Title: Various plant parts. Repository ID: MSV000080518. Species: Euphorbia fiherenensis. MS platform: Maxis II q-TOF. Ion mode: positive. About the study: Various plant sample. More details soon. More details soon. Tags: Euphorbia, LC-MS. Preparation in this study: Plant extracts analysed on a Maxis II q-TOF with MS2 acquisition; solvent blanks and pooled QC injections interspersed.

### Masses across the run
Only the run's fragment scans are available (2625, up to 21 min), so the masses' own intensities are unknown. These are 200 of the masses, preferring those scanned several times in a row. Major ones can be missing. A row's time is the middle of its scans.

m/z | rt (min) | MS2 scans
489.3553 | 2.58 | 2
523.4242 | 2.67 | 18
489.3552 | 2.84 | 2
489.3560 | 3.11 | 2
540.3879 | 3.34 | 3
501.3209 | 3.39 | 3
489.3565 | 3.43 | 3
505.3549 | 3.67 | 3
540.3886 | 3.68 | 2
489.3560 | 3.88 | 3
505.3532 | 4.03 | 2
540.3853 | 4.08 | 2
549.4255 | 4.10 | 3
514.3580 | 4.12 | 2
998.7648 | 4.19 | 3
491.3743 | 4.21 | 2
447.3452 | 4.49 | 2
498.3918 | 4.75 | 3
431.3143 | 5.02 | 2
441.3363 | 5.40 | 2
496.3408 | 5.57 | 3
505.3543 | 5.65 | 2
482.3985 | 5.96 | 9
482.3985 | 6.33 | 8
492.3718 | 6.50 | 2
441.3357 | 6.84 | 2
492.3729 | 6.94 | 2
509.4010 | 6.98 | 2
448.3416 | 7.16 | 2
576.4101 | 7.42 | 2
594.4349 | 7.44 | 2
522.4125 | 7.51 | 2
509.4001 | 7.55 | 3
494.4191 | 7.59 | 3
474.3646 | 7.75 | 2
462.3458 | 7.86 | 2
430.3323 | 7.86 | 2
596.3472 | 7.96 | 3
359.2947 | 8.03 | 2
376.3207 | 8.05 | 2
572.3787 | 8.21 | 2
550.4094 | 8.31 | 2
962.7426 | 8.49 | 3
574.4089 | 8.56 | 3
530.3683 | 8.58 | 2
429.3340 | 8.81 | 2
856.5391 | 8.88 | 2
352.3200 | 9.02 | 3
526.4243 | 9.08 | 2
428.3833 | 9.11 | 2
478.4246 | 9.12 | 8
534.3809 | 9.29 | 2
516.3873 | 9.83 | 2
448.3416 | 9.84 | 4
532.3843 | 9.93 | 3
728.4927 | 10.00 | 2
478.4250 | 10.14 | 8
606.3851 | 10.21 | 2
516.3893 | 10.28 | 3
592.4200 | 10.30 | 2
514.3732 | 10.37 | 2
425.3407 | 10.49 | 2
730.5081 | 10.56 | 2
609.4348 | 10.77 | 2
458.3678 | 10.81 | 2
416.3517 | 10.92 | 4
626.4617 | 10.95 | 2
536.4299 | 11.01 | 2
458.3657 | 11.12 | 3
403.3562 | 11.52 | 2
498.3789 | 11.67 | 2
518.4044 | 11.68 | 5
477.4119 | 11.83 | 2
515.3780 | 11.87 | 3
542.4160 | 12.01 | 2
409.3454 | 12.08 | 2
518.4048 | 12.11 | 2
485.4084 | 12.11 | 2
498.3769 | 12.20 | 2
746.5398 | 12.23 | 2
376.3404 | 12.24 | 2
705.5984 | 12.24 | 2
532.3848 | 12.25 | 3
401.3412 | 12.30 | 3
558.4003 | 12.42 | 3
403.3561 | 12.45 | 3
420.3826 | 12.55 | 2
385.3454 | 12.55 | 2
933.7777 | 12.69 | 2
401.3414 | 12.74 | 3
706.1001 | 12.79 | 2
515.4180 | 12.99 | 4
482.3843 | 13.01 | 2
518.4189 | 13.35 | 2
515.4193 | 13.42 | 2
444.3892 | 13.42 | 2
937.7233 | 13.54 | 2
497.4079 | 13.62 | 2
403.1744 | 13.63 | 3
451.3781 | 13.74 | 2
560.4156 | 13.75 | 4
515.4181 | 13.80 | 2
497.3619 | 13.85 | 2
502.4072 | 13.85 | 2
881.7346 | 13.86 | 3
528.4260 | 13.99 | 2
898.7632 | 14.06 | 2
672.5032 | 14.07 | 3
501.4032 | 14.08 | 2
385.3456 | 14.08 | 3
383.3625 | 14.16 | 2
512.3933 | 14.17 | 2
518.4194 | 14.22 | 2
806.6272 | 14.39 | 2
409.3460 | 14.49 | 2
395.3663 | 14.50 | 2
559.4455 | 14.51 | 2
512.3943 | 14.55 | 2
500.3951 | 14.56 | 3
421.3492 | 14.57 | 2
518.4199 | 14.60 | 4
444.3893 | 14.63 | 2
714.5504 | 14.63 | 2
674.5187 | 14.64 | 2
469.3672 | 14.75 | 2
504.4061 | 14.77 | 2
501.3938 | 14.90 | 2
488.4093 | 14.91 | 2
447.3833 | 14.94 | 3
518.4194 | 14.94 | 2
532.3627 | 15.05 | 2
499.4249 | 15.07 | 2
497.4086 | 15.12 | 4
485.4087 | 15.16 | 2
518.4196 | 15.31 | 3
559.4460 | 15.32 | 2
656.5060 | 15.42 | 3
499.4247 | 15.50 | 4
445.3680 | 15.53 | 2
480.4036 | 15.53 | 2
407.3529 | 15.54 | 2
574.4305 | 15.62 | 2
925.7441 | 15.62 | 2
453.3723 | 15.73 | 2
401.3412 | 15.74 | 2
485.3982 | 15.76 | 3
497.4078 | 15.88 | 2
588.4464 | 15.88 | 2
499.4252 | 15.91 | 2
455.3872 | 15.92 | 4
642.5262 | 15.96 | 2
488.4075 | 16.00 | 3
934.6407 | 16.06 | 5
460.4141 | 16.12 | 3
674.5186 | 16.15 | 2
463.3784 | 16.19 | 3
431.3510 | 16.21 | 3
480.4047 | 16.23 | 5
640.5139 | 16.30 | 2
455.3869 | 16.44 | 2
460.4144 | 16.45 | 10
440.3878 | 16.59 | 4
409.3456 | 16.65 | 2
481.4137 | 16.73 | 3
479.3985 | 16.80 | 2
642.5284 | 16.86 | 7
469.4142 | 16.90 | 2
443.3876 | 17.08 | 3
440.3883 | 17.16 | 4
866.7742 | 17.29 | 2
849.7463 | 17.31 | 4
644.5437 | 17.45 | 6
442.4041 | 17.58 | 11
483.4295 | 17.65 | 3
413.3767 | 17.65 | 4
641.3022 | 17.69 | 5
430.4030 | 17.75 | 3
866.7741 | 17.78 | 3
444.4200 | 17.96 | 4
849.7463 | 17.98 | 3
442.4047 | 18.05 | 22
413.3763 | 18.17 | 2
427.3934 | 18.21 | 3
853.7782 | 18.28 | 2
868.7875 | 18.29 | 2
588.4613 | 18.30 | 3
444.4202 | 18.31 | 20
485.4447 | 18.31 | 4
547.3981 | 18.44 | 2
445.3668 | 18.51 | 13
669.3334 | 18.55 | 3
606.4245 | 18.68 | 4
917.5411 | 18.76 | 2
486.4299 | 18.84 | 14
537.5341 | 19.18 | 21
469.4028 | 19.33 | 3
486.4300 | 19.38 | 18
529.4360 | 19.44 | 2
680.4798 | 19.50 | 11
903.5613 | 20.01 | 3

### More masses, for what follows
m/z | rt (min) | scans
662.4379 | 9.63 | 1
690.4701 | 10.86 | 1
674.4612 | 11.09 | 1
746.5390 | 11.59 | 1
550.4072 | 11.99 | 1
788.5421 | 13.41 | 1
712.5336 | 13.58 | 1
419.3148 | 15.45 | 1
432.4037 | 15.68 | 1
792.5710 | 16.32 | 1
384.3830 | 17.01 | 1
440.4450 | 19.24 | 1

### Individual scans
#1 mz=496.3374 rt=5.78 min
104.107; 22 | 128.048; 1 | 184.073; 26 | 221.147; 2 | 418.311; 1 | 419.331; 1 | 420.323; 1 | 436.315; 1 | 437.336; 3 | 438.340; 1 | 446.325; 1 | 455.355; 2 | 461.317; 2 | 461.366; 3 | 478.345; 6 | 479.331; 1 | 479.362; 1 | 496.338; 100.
Assigned ions: 437.336 C23H50O5P+, 104.107 C5H14NO+. [M+H]+ of LPC 16:0, C24H50NO7P (rule-based lipid annotation). The spectrum gives chain length, not branching or attachment site.

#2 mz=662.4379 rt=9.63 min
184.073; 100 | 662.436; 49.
Likely the lipid PS O-28:2 (C34H64NO9P, [M+H]+).

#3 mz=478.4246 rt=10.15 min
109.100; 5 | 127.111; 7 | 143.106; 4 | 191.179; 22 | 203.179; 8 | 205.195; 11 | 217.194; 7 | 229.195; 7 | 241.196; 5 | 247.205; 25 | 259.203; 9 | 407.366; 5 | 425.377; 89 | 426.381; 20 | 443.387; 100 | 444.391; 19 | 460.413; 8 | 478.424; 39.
Losses from the precursor: H2O + NH3 to 443.387. Peaks explained: 443.387 C30H51O2+, 425.377 C30H49O+, 247.205 C17H27O+, 205.195 C15H25+. [M+NH4]+ of C30H52O3; a weak lead is Cabraleadiol, CC(C)(O)C1CCC(C)(C2CCC3(C)C2CCC2C4(C)CCC(O)C(C)(C)C4CCC23C)O1 or something close to it.
Possible structures for C30H52O3 [M+NH4]+ (probability):
- Cabraleadiol, CC(C)(O)C1CCC(C)(C2CCC3(C)C2CCC2C4(C)CCC(O)C(C)(C)C4CCC23C)O1 (0.14)
- C=C(CCC(O)C(C)(C)O)C1CCC2(C)C1CCC1C3(C)CCC(O)C(C)(C)C3CCC12C (0.04)
- Protopanaxadiol, CC(C)=CCCC(C)(O)C1CCC2(C)C1C(O)CC1C3(C)CCC(O)C(C)(C)C3CCC12C (0.03)
- something else (0.79)

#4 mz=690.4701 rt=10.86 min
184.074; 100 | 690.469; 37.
Tentatively the lipid PS 30:0 (C36H70NO10P, [M+H-H2O]+).

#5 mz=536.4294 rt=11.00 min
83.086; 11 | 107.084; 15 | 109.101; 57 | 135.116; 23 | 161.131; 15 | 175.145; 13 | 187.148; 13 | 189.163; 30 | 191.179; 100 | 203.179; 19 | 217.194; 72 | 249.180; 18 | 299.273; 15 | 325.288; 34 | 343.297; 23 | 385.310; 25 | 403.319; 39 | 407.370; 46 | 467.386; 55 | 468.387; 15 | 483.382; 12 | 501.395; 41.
Losses from the precursor: H2O + NH3 to 501.395. Peaks explained: 501.395 C32H53O4+, 407.370 C30H47+, 217.194 C16H25+, 109.101 C8H13+. [M+NH4]+ of C32H54O5; a weak lead is Aglaiabbreviatin F, CC(=O)OC1CCC2(C)C(CCC3(C)C2CCC2C(C(C)(O)CC=CC(C)(C)OO)CCC23C)C1(C)C or something close to it.
Possible structures for C32H54O5 [M+NH4]+ (probability):
- Aglaiabbreviatin F, CC(=O)OC1CCC2(C)C(CCC3(C)C2CCC2C(C(C)(O)CC=CC(C)(C)OO)CCC23C)C1(C)C (0.33)
- something else (0.67)

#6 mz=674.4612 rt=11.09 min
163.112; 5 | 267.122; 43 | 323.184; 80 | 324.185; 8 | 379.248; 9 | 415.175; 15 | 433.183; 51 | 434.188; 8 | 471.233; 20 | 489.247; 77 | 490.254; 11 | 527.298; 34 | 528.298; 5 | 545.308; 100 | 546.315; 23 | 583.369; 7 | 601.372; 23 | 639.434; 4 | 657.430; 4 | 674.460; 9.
Assigned ions: 601.372 C35H53O8+, 545.308 C31H45O8+, 489.247 C27H37O8+, 433.183 C23H29O8+, 323.184 C18H27O5+, 267.122 C14H19O5+. [M+NH4]+ of C39H60O8; a weak lead is CC(C)(C)c1cc(CCC(=O)OCC(CO)(CO)COC(=O)CCc2cc(C(C)(C)C)c(O)c(C(C)(C)C)c2)cc(C(C)(C)C)c1O or something close to it. Class: Benzene and substituted derivatives.
Possible structures for C39H60O8 [M+NH4]+ (probability):
- CC(C)(C)c1cc(CCC(=O)OCC(CO)(CO)COC(=O)CCc2cc(C(C)(C)C)c(O)c(C(C)(C)C)c2)cc(C(C)(C)C)c1O (0.43)
- something else (0.57)

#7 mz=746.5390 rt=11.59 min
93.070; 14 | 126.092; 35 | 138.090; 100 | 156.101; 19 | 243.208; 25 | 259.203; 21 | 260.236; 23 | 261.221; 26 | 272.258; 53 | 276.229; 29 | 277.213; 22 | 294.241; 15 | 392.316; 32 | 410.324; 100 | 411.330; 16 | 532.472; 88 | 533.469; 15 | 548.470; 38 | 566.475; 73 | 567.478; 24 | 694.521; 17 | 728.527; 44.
Losses from the precursor: H2O to 728.527, C6H12O6 to 566.475. Tentatively the lipid HexCer 34:2;O5 (C40H75NO11, [M+H]+).

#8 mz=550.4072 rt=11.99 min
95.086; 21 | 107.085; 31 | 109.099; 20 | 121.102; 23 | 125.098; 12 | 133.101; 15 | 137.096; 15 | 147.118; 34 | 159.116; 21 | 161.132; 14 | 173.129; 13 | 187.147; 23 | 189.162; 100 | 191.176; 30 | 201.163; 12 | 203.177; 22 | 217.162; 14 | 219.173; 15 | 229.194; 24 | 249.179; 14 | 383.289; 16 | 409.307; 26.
[M+NH4]+ of C32H52O6; a weak lead is alisol A 24-acetate, CC(=O)OC(C(O)CC(C)C1=C2CC(O)C3C4(C)CCC(=O)C(C)(C)C4CCC3(C)C2(C)CC1)C(C)(C)O or something close to it.
Possible structures for C32H52O6 [M+NH4]+ (probability):
- alisol A 24-acetate, CC(=O)OC(C(O)CC(C)C1=C2CC(O)C3C4(C)CCC(=O)C(C)(C)C4CCC3(C)C2(C)CC1)C(C)(C)O (0.16)
- Alisol A 23-acetate, CC(=O)OC(CC(C)C1=C2CC(O)C3C4(C)CCC(=O)C(C)(C)C4CCC3(C)C2(C)CC1)C(O)C(C)(C)O (0.05)
- something else (0.79)

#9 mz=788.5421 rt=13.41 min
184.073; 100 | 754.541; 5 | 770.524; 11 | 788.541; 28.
Likely the lipid PS 36:2 (C42H78NO10P, [M+H]+).

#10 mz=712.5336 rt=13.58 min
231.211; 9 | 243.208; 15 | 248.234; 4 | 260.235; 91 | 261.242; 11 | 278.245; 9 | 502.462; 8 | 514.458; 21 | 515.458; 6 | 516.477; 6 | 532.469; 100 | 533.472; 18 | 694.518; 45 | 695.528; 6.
Losses from the precursor: H2O to 694.518, C6H12O6 to 532.469. Assigned ions: 694.518 C40H72NO8+, 532.469 C34H62NO3+, 260.235 C18H30N+. Tentatively the lipid HexCer 34:3;O3 (C40H73NO9, [M+H]+).

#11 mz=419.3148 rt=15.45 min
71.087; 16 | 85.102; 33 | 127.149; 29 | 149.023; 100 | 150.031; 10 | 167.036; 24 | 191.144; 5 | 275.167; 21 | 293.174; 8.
Assigned product ions: 149.023 C8H5O3+, 127.149 C9H19+, 85.102 C6H13+. [M+H]+ of C26H42O4; a weak lead is Diisononyl phthalate, CC(C)CCCCCCOC(=O)c1ccccc1C(=O)OCCCCCCC(C)C or something close to it.
Possible structures for C26H42O4 [M+H]+ (probability):
- Diisononyl phthalate, CC(C)CCCCCCOC(=O)c1ccccc1C(=O)OCCCCCCC(C)C (0.21)
- Bis(3,5,5-trimethylhexyl) phthalate, CC(CCOC(=O)c1ccccc1C(=O)OCCC(C)CC(C)(C)C)CC(C)(C)C (0.06)
- Di(2,6-dimethyl-4-heptyl) phthalate, CC(C)CC(CC(C)C)OC(=O)c1ccccc1C(=O)OC(CC(C)C)CC(C)C (0.03)
- bis(4,6-dimethylheptyl) benzene-1,2-dicarboxylate, CC(C)CC(C)CCCOC(=O)c1ccccc1C(=O)OCCCC(C)CC(C)C (0.03)
- something else (0.67)

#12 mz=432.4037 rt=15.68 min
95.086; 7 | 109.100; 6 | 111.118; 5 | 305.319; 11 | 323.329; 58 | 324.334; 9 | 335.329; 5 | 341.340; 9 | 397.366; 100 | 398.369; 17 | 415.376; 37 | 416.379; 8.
Losses from the precursor: NH3 to 415.376, H2O + NH3 to 397.366. Likely the lipid MG 22:0 (C25H50O4, [M+NH4]+).

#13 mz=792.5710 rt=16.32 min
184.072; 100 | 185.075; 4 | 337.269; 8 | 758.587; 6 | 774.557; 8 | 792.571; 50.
Peaks explained: 774.557 C42H81NO9P+, 184.072 C5H15NO4P+. Likely the lipid PC 34:1;O2 (C42H82NO10P, [M+H]+).

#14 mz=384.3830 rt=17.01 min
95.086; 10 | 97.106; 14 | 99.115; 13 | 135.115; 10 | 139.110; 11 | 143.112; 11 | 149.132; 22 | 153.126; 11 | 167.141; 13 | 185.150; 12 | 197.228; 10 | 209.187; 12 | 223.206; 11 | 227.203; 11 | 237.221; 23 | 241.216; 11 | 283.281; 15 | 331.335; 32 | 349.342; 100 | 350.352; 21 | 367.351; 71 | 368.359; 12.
Losses from the precursor: H2O + NH3 to 349.342. Tentatively the lipid FA 24:1 (C24H46O2, [M+NH4]+).

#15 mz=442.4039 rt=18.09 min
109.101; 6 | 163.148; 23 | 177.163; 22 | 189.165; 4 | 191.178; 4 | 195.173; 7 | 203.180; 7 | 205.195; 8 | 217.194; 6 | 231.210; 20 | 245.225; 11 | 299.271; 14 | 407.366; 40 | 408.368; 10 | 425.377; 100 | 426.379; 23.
Losses from the precursor: NH3 to 425.377, H2O + NH3 to 407.366. C30H52NO+; most likely C30H48O as [M+NH4]+. No structure assigned. A better scan would help confirm this.

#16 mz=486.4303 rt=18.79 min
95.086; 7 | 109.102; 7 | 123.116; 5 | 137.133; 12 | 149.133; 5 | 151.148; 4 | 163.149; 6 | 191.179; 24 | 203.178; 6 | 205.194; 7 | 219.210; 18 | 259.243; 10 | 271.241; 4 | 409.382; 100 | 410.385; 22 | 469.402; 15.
C32H56NO2+; most likely C32H52O2 as [M+NH4]+. No structure assigned.
Possible structures for C32H52O2 [M+NH4]+ (probability):
- lupeol acetate, C=C(C)C1CCC2(C)CCC3(C)C(CCC4C5(C)CCC(OC(C)=O)C(C)(C)C5CCC43C)C12 (0.19)
- taraxasterol acetate, C=C1CCC2(C)CCC3(C)C(CCC4C5(C)CCC(OC(C)=O)C(C)(C)C5CCC43C)C2C1C (0.12)
- Germanicol acetate, CC(=O)OC1CCC2(C)C(CCC3(C)C2CCC2C4=CC(C)(C)CCC4(C)CCC23C)C1(C)C (0.09)
- something else (0.60)

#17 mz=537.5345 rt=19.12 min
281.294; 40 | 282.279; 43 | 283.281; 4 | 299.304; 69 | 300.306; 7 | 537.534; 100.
[M+H]+ of C34H68N2O2; a weak lead is N-[2-(hexadecanoylamino)ethyl]hexadecanamide, CCCCCCCCCCCCCCCC(=O)NCCNC(=O)CCCCCCCCCCCCCCC or something close to it.

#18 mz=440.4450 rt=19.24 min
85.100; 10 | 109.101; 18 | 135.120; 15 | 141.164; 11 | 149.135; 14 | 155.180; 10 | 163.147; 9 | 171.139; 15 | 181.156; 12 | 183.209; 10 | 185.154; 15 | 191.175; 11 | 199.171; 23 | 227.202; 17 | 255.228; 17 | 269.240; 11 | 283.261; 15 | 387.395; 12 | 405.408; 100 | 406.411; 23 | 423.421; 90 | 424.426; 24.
Losses from the precursor: NH3 to 423.421, H2O + NH3 to 405.408. Assigned ions: 423.421 C28H55O2+, 405.408 C28H53O+, 199.171 C12H23O2+, 109.101 C8H13+. Likely the lipid FA 28:1 (C28H54O2, [M+NH4]+).

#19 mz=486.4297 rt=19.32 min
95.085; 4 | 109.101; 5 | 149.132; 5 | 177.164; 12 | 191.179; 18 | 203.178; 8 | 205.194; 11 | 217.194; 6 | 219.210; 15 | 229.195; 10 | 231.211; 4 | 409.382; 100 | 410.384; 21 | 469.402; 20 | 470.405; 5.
C32H56NO2+; most likely C32H52O2 as [M+NH4]+. No structure assigned.
Possible structures for C32H52O2 [M+NH4]+ (probability):
- lupeol acetate, C=C(C)C1CCC2(C)CCC3(C)C(CCC4C5(C)CCC(OC(C)=O)C(C)(C)C5CCC43C)C12 (0.19)
- taraxasterol acetate, C=C1CCC2(C)CCC3(C)C(CCC4C5(C)CCC(OC(C)=O)C(C)(C)C5CCC43C)C2C1C (0.12)
- Germanicol acetate, CC(=O)OC1CCC2(C)C(CCC3(C)C2CCC2C4=CC(C)(C)CCC4(C)CCC23C)C1(C)C (0.09)
- something else (0.60)

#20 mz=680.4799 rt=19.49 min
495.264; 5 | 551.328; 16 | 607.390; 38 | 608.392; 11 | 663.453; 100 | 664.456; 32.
Losses from the precursor: NH3 to 663.453. Likely Tris(2,4-di-tert-butylphenyl)phosphate, CC(C)(C)c1ccc(OP(=O)(Oc2ccc(C(C)(C)C)cc2C(C)(C)C)Oc2ccc(C(C)(C)C)cc2C(C)(C)C)c(C(C)(C)C)c1 (C42H63O4P, [M+NH4]+). Class: Organic phosphoric acids and derivatives. A better scan would help confirm this.
Possible structures for C42H63O4P [M+NH4]+ (probability):
- Tris(2,4-di-tert-butylphenyl)phosphate, CC(C)(C)c1ccc(OP(=O)(Oc2ccc(C(C)(C)C)cc2C(C)(C)C)Oc2ccc(C(C)(C)C)cc2C(C)(C)C)c(C(C)(C)C)c1 (0.75)
- something else (0.25)

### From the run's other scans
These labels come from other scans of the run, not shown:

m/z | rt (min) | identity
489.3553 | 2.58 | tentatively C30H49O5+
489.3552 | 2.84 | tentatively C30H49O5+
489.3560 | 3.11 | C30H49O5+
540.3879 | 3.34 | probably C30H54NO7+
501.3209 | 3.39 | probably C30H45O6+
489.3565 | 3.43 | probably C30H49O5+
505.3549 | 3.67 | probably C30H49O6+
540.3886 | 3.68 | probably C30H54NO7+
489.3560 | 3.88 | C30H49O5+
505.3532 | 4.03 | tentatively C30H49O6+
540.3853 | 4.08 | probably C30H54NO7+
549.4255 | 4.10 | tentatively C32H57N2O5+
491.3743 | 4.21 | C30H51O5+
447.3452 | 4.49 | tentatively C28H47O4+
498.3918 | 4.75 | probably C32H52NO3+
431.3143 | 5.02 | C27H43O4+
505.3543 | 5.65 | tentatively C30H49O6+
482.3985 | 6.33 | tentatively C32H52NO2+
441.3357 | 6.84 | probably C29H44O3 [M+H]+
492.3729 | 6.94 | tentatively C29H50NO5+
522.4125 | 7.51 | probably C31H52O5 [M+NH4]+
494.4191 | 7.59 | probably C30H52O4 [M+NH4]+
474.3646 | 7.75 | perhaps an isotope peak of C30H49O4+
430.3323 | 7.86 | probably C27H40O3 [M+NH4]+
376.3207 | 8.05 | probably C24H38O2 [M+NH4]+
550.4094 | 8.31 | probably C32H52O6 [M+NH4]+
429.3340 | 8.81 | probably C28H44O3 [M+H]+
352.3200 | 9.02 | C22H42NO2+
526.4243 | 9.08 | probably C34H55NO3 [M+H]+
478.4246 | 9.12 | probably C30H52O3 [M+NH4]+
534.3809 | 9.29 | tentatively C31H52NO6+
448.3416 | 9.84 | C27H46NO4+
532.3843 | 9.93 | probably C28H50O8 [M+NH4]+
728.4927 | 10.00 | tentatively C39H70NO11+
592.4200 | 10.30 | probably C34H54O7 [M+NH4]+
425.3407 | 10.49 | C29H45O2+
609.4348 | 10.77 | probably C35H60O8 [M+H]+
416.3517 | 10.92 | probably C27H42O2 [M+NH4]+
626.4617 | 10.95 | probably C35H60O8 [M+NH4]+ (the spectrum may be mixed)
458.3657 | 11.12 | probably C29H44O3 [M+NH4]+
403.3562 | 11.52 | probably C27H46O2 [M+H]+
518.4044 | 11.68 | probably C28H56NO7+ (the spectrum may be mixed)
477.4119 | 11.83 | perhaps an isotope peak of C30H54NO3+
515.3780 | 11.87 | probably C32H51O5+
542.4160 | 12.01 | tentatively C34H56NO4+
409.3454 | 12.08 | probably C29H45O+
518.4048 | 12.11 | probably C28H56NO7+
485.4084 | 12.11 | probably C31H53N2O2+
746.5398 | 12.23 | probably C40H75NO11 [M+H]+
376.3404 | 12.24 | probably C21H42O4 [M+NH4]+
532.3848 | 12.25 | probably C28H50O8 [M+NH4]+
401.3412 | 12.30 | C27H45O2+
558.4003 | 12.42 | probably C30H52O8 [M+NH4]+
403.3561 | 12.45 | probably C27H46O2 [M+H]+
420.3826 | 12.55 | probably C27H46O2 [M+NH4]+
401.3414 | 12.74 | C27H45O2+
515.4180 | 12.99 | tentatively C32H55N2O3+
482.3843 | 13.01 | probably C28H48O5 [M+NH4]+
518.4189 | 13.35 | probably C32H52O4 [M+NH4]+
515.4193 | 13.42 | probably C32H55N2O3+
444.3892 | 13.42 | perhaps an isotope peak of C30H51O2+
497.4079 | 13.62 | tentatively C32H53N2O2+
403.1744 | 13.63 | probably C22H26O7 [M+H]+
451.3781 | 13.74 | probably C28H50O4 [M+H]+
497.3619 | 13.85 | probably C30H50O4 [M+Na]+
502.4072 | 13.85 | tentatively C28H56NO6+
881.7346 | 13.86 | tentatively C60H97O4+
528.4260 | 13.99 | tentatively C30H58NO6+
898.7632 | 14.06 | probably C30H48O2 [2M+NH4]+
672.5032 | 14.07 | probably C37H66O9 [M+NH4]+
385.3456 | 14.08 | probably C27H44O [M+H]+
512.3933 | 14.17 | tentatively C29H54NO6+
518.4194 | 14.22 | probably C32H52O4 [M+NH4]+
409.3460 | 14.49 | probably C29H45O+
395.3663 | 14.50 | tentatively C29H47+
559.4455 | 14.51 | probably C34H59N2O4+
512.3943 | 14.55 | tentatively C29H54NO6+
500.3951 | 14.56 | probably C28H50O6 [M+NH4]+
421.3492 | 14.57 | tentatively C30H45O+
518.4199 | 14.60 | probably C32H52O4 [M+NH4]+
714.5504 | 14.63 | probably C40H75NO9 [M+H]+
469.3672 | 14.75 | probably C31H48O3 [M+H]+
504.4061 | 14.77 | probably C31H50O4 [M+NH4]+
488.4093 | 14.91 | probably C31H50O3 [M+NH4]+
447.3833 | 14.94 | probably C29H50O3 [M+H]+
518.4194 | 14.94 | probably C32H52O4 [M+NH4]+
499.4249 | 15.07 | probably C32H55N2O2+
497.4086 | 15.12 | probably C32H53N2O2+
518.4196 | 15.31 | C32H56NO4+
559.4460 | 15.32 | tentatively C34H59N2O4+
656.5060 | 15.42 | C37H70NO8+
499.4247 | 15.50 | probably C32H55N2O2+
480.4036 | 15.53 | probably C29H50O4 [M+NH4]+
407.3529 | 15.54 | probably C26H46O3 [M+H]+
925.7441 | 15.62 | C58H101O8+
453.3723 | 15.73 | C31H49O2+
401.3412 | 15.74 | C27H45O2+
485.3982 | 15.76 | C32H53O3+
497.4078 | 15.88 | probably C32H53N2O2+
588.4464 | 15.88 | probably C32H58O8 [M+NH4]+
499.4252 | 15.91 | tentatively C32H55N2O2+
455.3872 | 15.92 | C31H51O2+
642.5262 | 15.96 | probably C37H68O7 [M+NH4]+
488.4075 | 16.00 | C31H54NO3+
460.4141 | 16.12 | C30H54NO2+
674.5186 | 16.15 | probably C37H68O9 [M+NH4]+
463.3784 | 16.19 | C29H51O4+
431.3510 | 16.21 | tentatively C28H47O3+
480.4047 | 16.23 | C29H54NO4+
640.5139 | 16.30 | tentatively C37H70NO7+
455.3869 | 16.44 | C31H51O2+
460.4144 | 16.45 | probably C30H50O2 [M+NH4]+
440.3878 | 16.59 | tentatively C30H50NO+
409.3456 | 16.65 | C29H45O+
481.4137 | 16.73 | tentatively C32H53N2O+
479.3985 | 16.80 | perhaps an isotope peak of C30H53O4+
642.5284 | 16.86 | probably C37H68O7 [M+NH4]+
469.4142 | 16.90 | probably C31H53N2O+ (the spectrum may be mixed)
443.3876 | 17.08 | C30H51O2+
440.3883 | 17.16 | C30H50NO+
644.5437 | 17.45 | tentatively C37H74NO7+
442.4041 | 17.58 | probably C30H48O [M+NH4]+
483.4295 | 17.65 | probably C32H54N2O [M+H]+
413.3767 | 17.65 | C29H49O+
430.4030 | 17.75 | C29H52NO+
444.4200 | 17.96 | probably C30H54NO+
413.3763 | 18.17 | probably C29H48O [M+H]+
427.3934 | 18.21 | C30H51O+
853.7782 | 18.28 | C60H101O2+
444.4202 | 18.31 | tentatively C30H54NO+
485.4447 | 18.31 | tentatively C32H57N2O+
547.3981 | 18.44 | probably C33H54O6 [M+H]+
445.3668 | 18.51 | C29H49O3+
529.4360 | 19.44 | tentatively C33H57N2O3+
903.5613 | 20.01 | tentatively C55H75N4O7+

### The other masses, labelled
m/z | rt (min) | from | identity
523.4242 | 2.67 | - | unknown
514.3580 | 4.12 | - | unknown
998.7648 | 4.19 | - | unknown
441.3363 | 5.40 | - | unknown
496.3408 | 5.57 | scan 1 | LPC 16:0, C24H50NO7P [M+H]+
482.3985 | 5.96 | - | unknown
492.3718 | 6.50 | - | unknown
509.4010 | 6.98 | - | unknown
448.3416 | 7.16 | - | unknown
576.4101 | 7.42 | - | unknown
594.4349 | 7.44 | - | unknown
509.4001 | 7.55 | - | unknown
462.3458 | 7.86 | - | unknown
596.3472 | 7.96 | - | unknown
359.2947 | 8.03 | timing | probably [M+H]+ of the molecule that gives 376.3207 (C24H38O2)
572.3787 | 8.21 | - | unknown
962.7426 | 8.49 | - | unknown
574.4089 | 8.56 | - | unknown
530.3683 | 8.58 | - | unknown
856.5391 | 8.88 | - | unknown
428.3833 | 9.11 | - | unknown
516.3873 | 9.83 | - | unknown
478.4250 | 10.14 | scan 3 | tentatively Cabraleadiol or an isomer, C30H52O3 [M+NH4]+
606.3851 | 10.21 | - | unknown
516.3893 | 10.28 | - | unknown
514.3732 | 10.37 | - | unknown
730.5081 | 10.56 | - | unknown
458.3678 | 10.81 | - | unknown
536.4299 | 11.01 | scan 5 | tentatively Aglaiabbreviatin F or an isomer, C32H54O5 [M+NH4]+
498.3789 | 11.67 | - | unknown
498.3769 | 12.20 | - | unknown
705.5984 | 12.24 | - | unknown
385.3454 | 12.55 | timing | probably [M+H-H2O]+ of the molecule that gives 420.3826 (C27H46O2)
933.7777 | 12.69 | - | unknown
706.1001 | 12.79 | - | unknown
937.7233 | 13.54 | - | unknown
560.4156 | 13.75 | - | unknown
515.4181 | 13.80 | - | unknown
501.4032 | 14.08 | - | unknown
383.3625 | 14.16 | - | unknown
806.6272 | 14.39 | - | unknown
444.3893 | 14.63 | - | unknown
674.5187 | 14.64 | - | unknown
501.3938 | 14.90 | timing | probably [M+H]+ of the molecule that gives 518.4194 (C32H52O4)
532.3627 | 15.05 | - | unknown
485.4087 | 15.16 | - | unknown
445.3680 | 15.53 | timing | probably [M+H-H2O]+ of the molecule that gives 480.4036 (C29H50O4)
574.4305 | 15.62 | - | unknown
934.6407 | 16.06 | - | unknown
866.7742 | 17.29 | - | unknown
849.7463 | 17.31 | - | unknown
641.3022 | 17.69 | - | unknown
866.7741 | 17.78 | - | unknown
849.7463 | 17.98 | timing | probably [2M+H]+ of the molecule that gives 442.4047 (C30H48O)
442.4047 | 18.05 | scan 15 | probably C30H48O [M+NH4]+
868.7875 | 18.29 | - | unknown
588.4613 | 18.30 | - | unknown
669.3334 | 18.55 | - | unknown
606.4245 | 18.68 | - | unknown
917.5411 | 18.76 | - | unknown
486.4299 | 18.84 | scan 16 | probably C32H52O2 [M+NH4]+
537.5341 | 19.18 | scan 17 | tentatively N-[2-(hexadecanoylamino)ethyl]hexadecanamide or an isomer, C34H68N2O2 [M+H]+, usually a lab contaminant
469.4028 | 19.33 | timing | probably [M+H]+ of the molecule that gives 486.4300 (C32H52O2)
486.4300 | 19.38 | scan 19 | probably C32H52O2 [M+NH4]+
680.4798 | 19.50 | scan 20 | likely Tris(2,4-di-tert-butylphenyl)phosphate, C42H63O4P [M+NH4]+, usually a lab contaminant
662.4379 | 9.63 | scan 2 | likely PS O-28:2, C34H64NO9P [M+H]+
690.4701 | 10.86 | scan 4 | tentatively PS 30:0, C36H70NO10P [M+H-H2O]+
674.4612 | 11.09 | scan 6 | tentatively CC(C)(C)c1cc(CCC(=O)OCC(CO)(CO)COC(=O)CCc2cc(C(C)(C)C)c(O)c(C(C)(C)C)c2)cc(C(C)(C)C)c1O or an isomer, C39H60O8 [M+NH4]+, usually a lab contaminant
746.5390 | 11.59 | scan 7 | tentatively HexCer 34:2;O5, C40H75NO11 [M+H]+
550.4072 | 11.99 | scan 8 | tentatively alisol A 24-acetate or an isomer, C32H52O6 [M+NH4]+
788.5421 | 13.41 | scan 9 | likely PS 36:2, C42H78NO10P [M+H]+
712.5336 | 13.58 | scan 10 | tentatively HexCer 34:3;O3, C40H73NO9 [M+H]+
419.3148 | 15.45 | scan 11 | tentatively Diisononyl phthalate or an isomer, C26H42O4 [M+H]+, usually a lab contaminant
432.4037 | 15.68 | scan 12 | likely MG 22:0, C25H50O4 [M+NH4]+
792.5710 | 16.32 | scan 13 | likely PC 34:1;O2, C42H82NO10P [M+H]+
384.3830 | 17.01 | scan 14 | tentatively FA 24:1, C24H46O2 [M+NH4]+
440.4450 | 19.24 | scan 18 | likely FA 28:1, C28H54O2 [M+NH4]+

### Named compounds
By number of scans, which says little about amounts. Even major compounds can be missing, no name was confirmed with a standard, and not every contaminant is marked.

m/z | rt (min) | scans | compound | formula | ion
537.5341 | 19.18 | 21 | tentatively N-[2-(hexadecanoylamino)ethyl]hexadecanamide or an isomer, usually a lab contaminant | C34H68N2O2 | [M+H]+
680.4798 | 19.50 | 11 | likely Tris(2,4-di-tert-butylphenyl)phosphate, usually a lab contaminant | C42H63O4P | [M+NH4]+
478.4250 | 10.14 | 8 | tentatively Cabraleadiol or an isomer | C30H52O3 | [M+NH4]+
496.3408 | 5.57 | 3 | LPC 16:0 | C24H50NO7P | [M+H]+
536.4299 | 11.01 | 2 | tentatively Aglaiabbreviatin F or an isomer | C32H54O5 | [M+NH4]+
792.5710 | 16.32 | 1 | likely PC 34:1;O2 | C42H82NO10P | [M+H]+
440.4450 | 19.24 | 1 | likely FA 28:1 | C28H54O2 | [M+NH4]+
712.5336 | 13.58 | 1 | tentatively HexCer 34:3;O3 | C40H73NO9 | [M+H]+
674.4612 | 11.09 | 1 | tentatively CC(C)(C)c1cc(CCC(=O)OCC(CO)(CO)COC(=O)CCc2cc(C(C)(C)C)c(O)c(C(C)(C)C)c2)cc(C(C)(C)C)c1O or an isomer, usually a lab contaminant | C39H60O8 | [M+NH4]+
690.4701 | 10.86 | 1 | tentatively PS 30:0 | C36H70NO10P | [M+H-H2O]+
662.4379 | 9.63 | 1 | likely PS O-28:2 | C34H64NO9P | [M+H]+
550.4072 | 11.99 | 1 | tentatively alisol A 24-acetate or an isomer | C32H52O6 | [M+NH4]+
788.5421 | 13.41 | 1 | likely PS 36:2 | C42H78NO10P | [M+H]+
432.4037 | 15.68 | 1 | likely MG 22:0 | C25H50O4 | [M+NH4]+
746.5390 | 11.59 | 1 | tentatively HexCer 34:2;O5 | C40H75NO11 | [M+H]+
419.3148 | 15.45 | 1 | tentatively Diisononyl phthalate or an isomer, usually a lab contaminant | C26H42O4 | [M+H]+
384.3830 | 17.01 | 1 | tentatively FA 24:1 | C24H46O2 | [M+NH4]+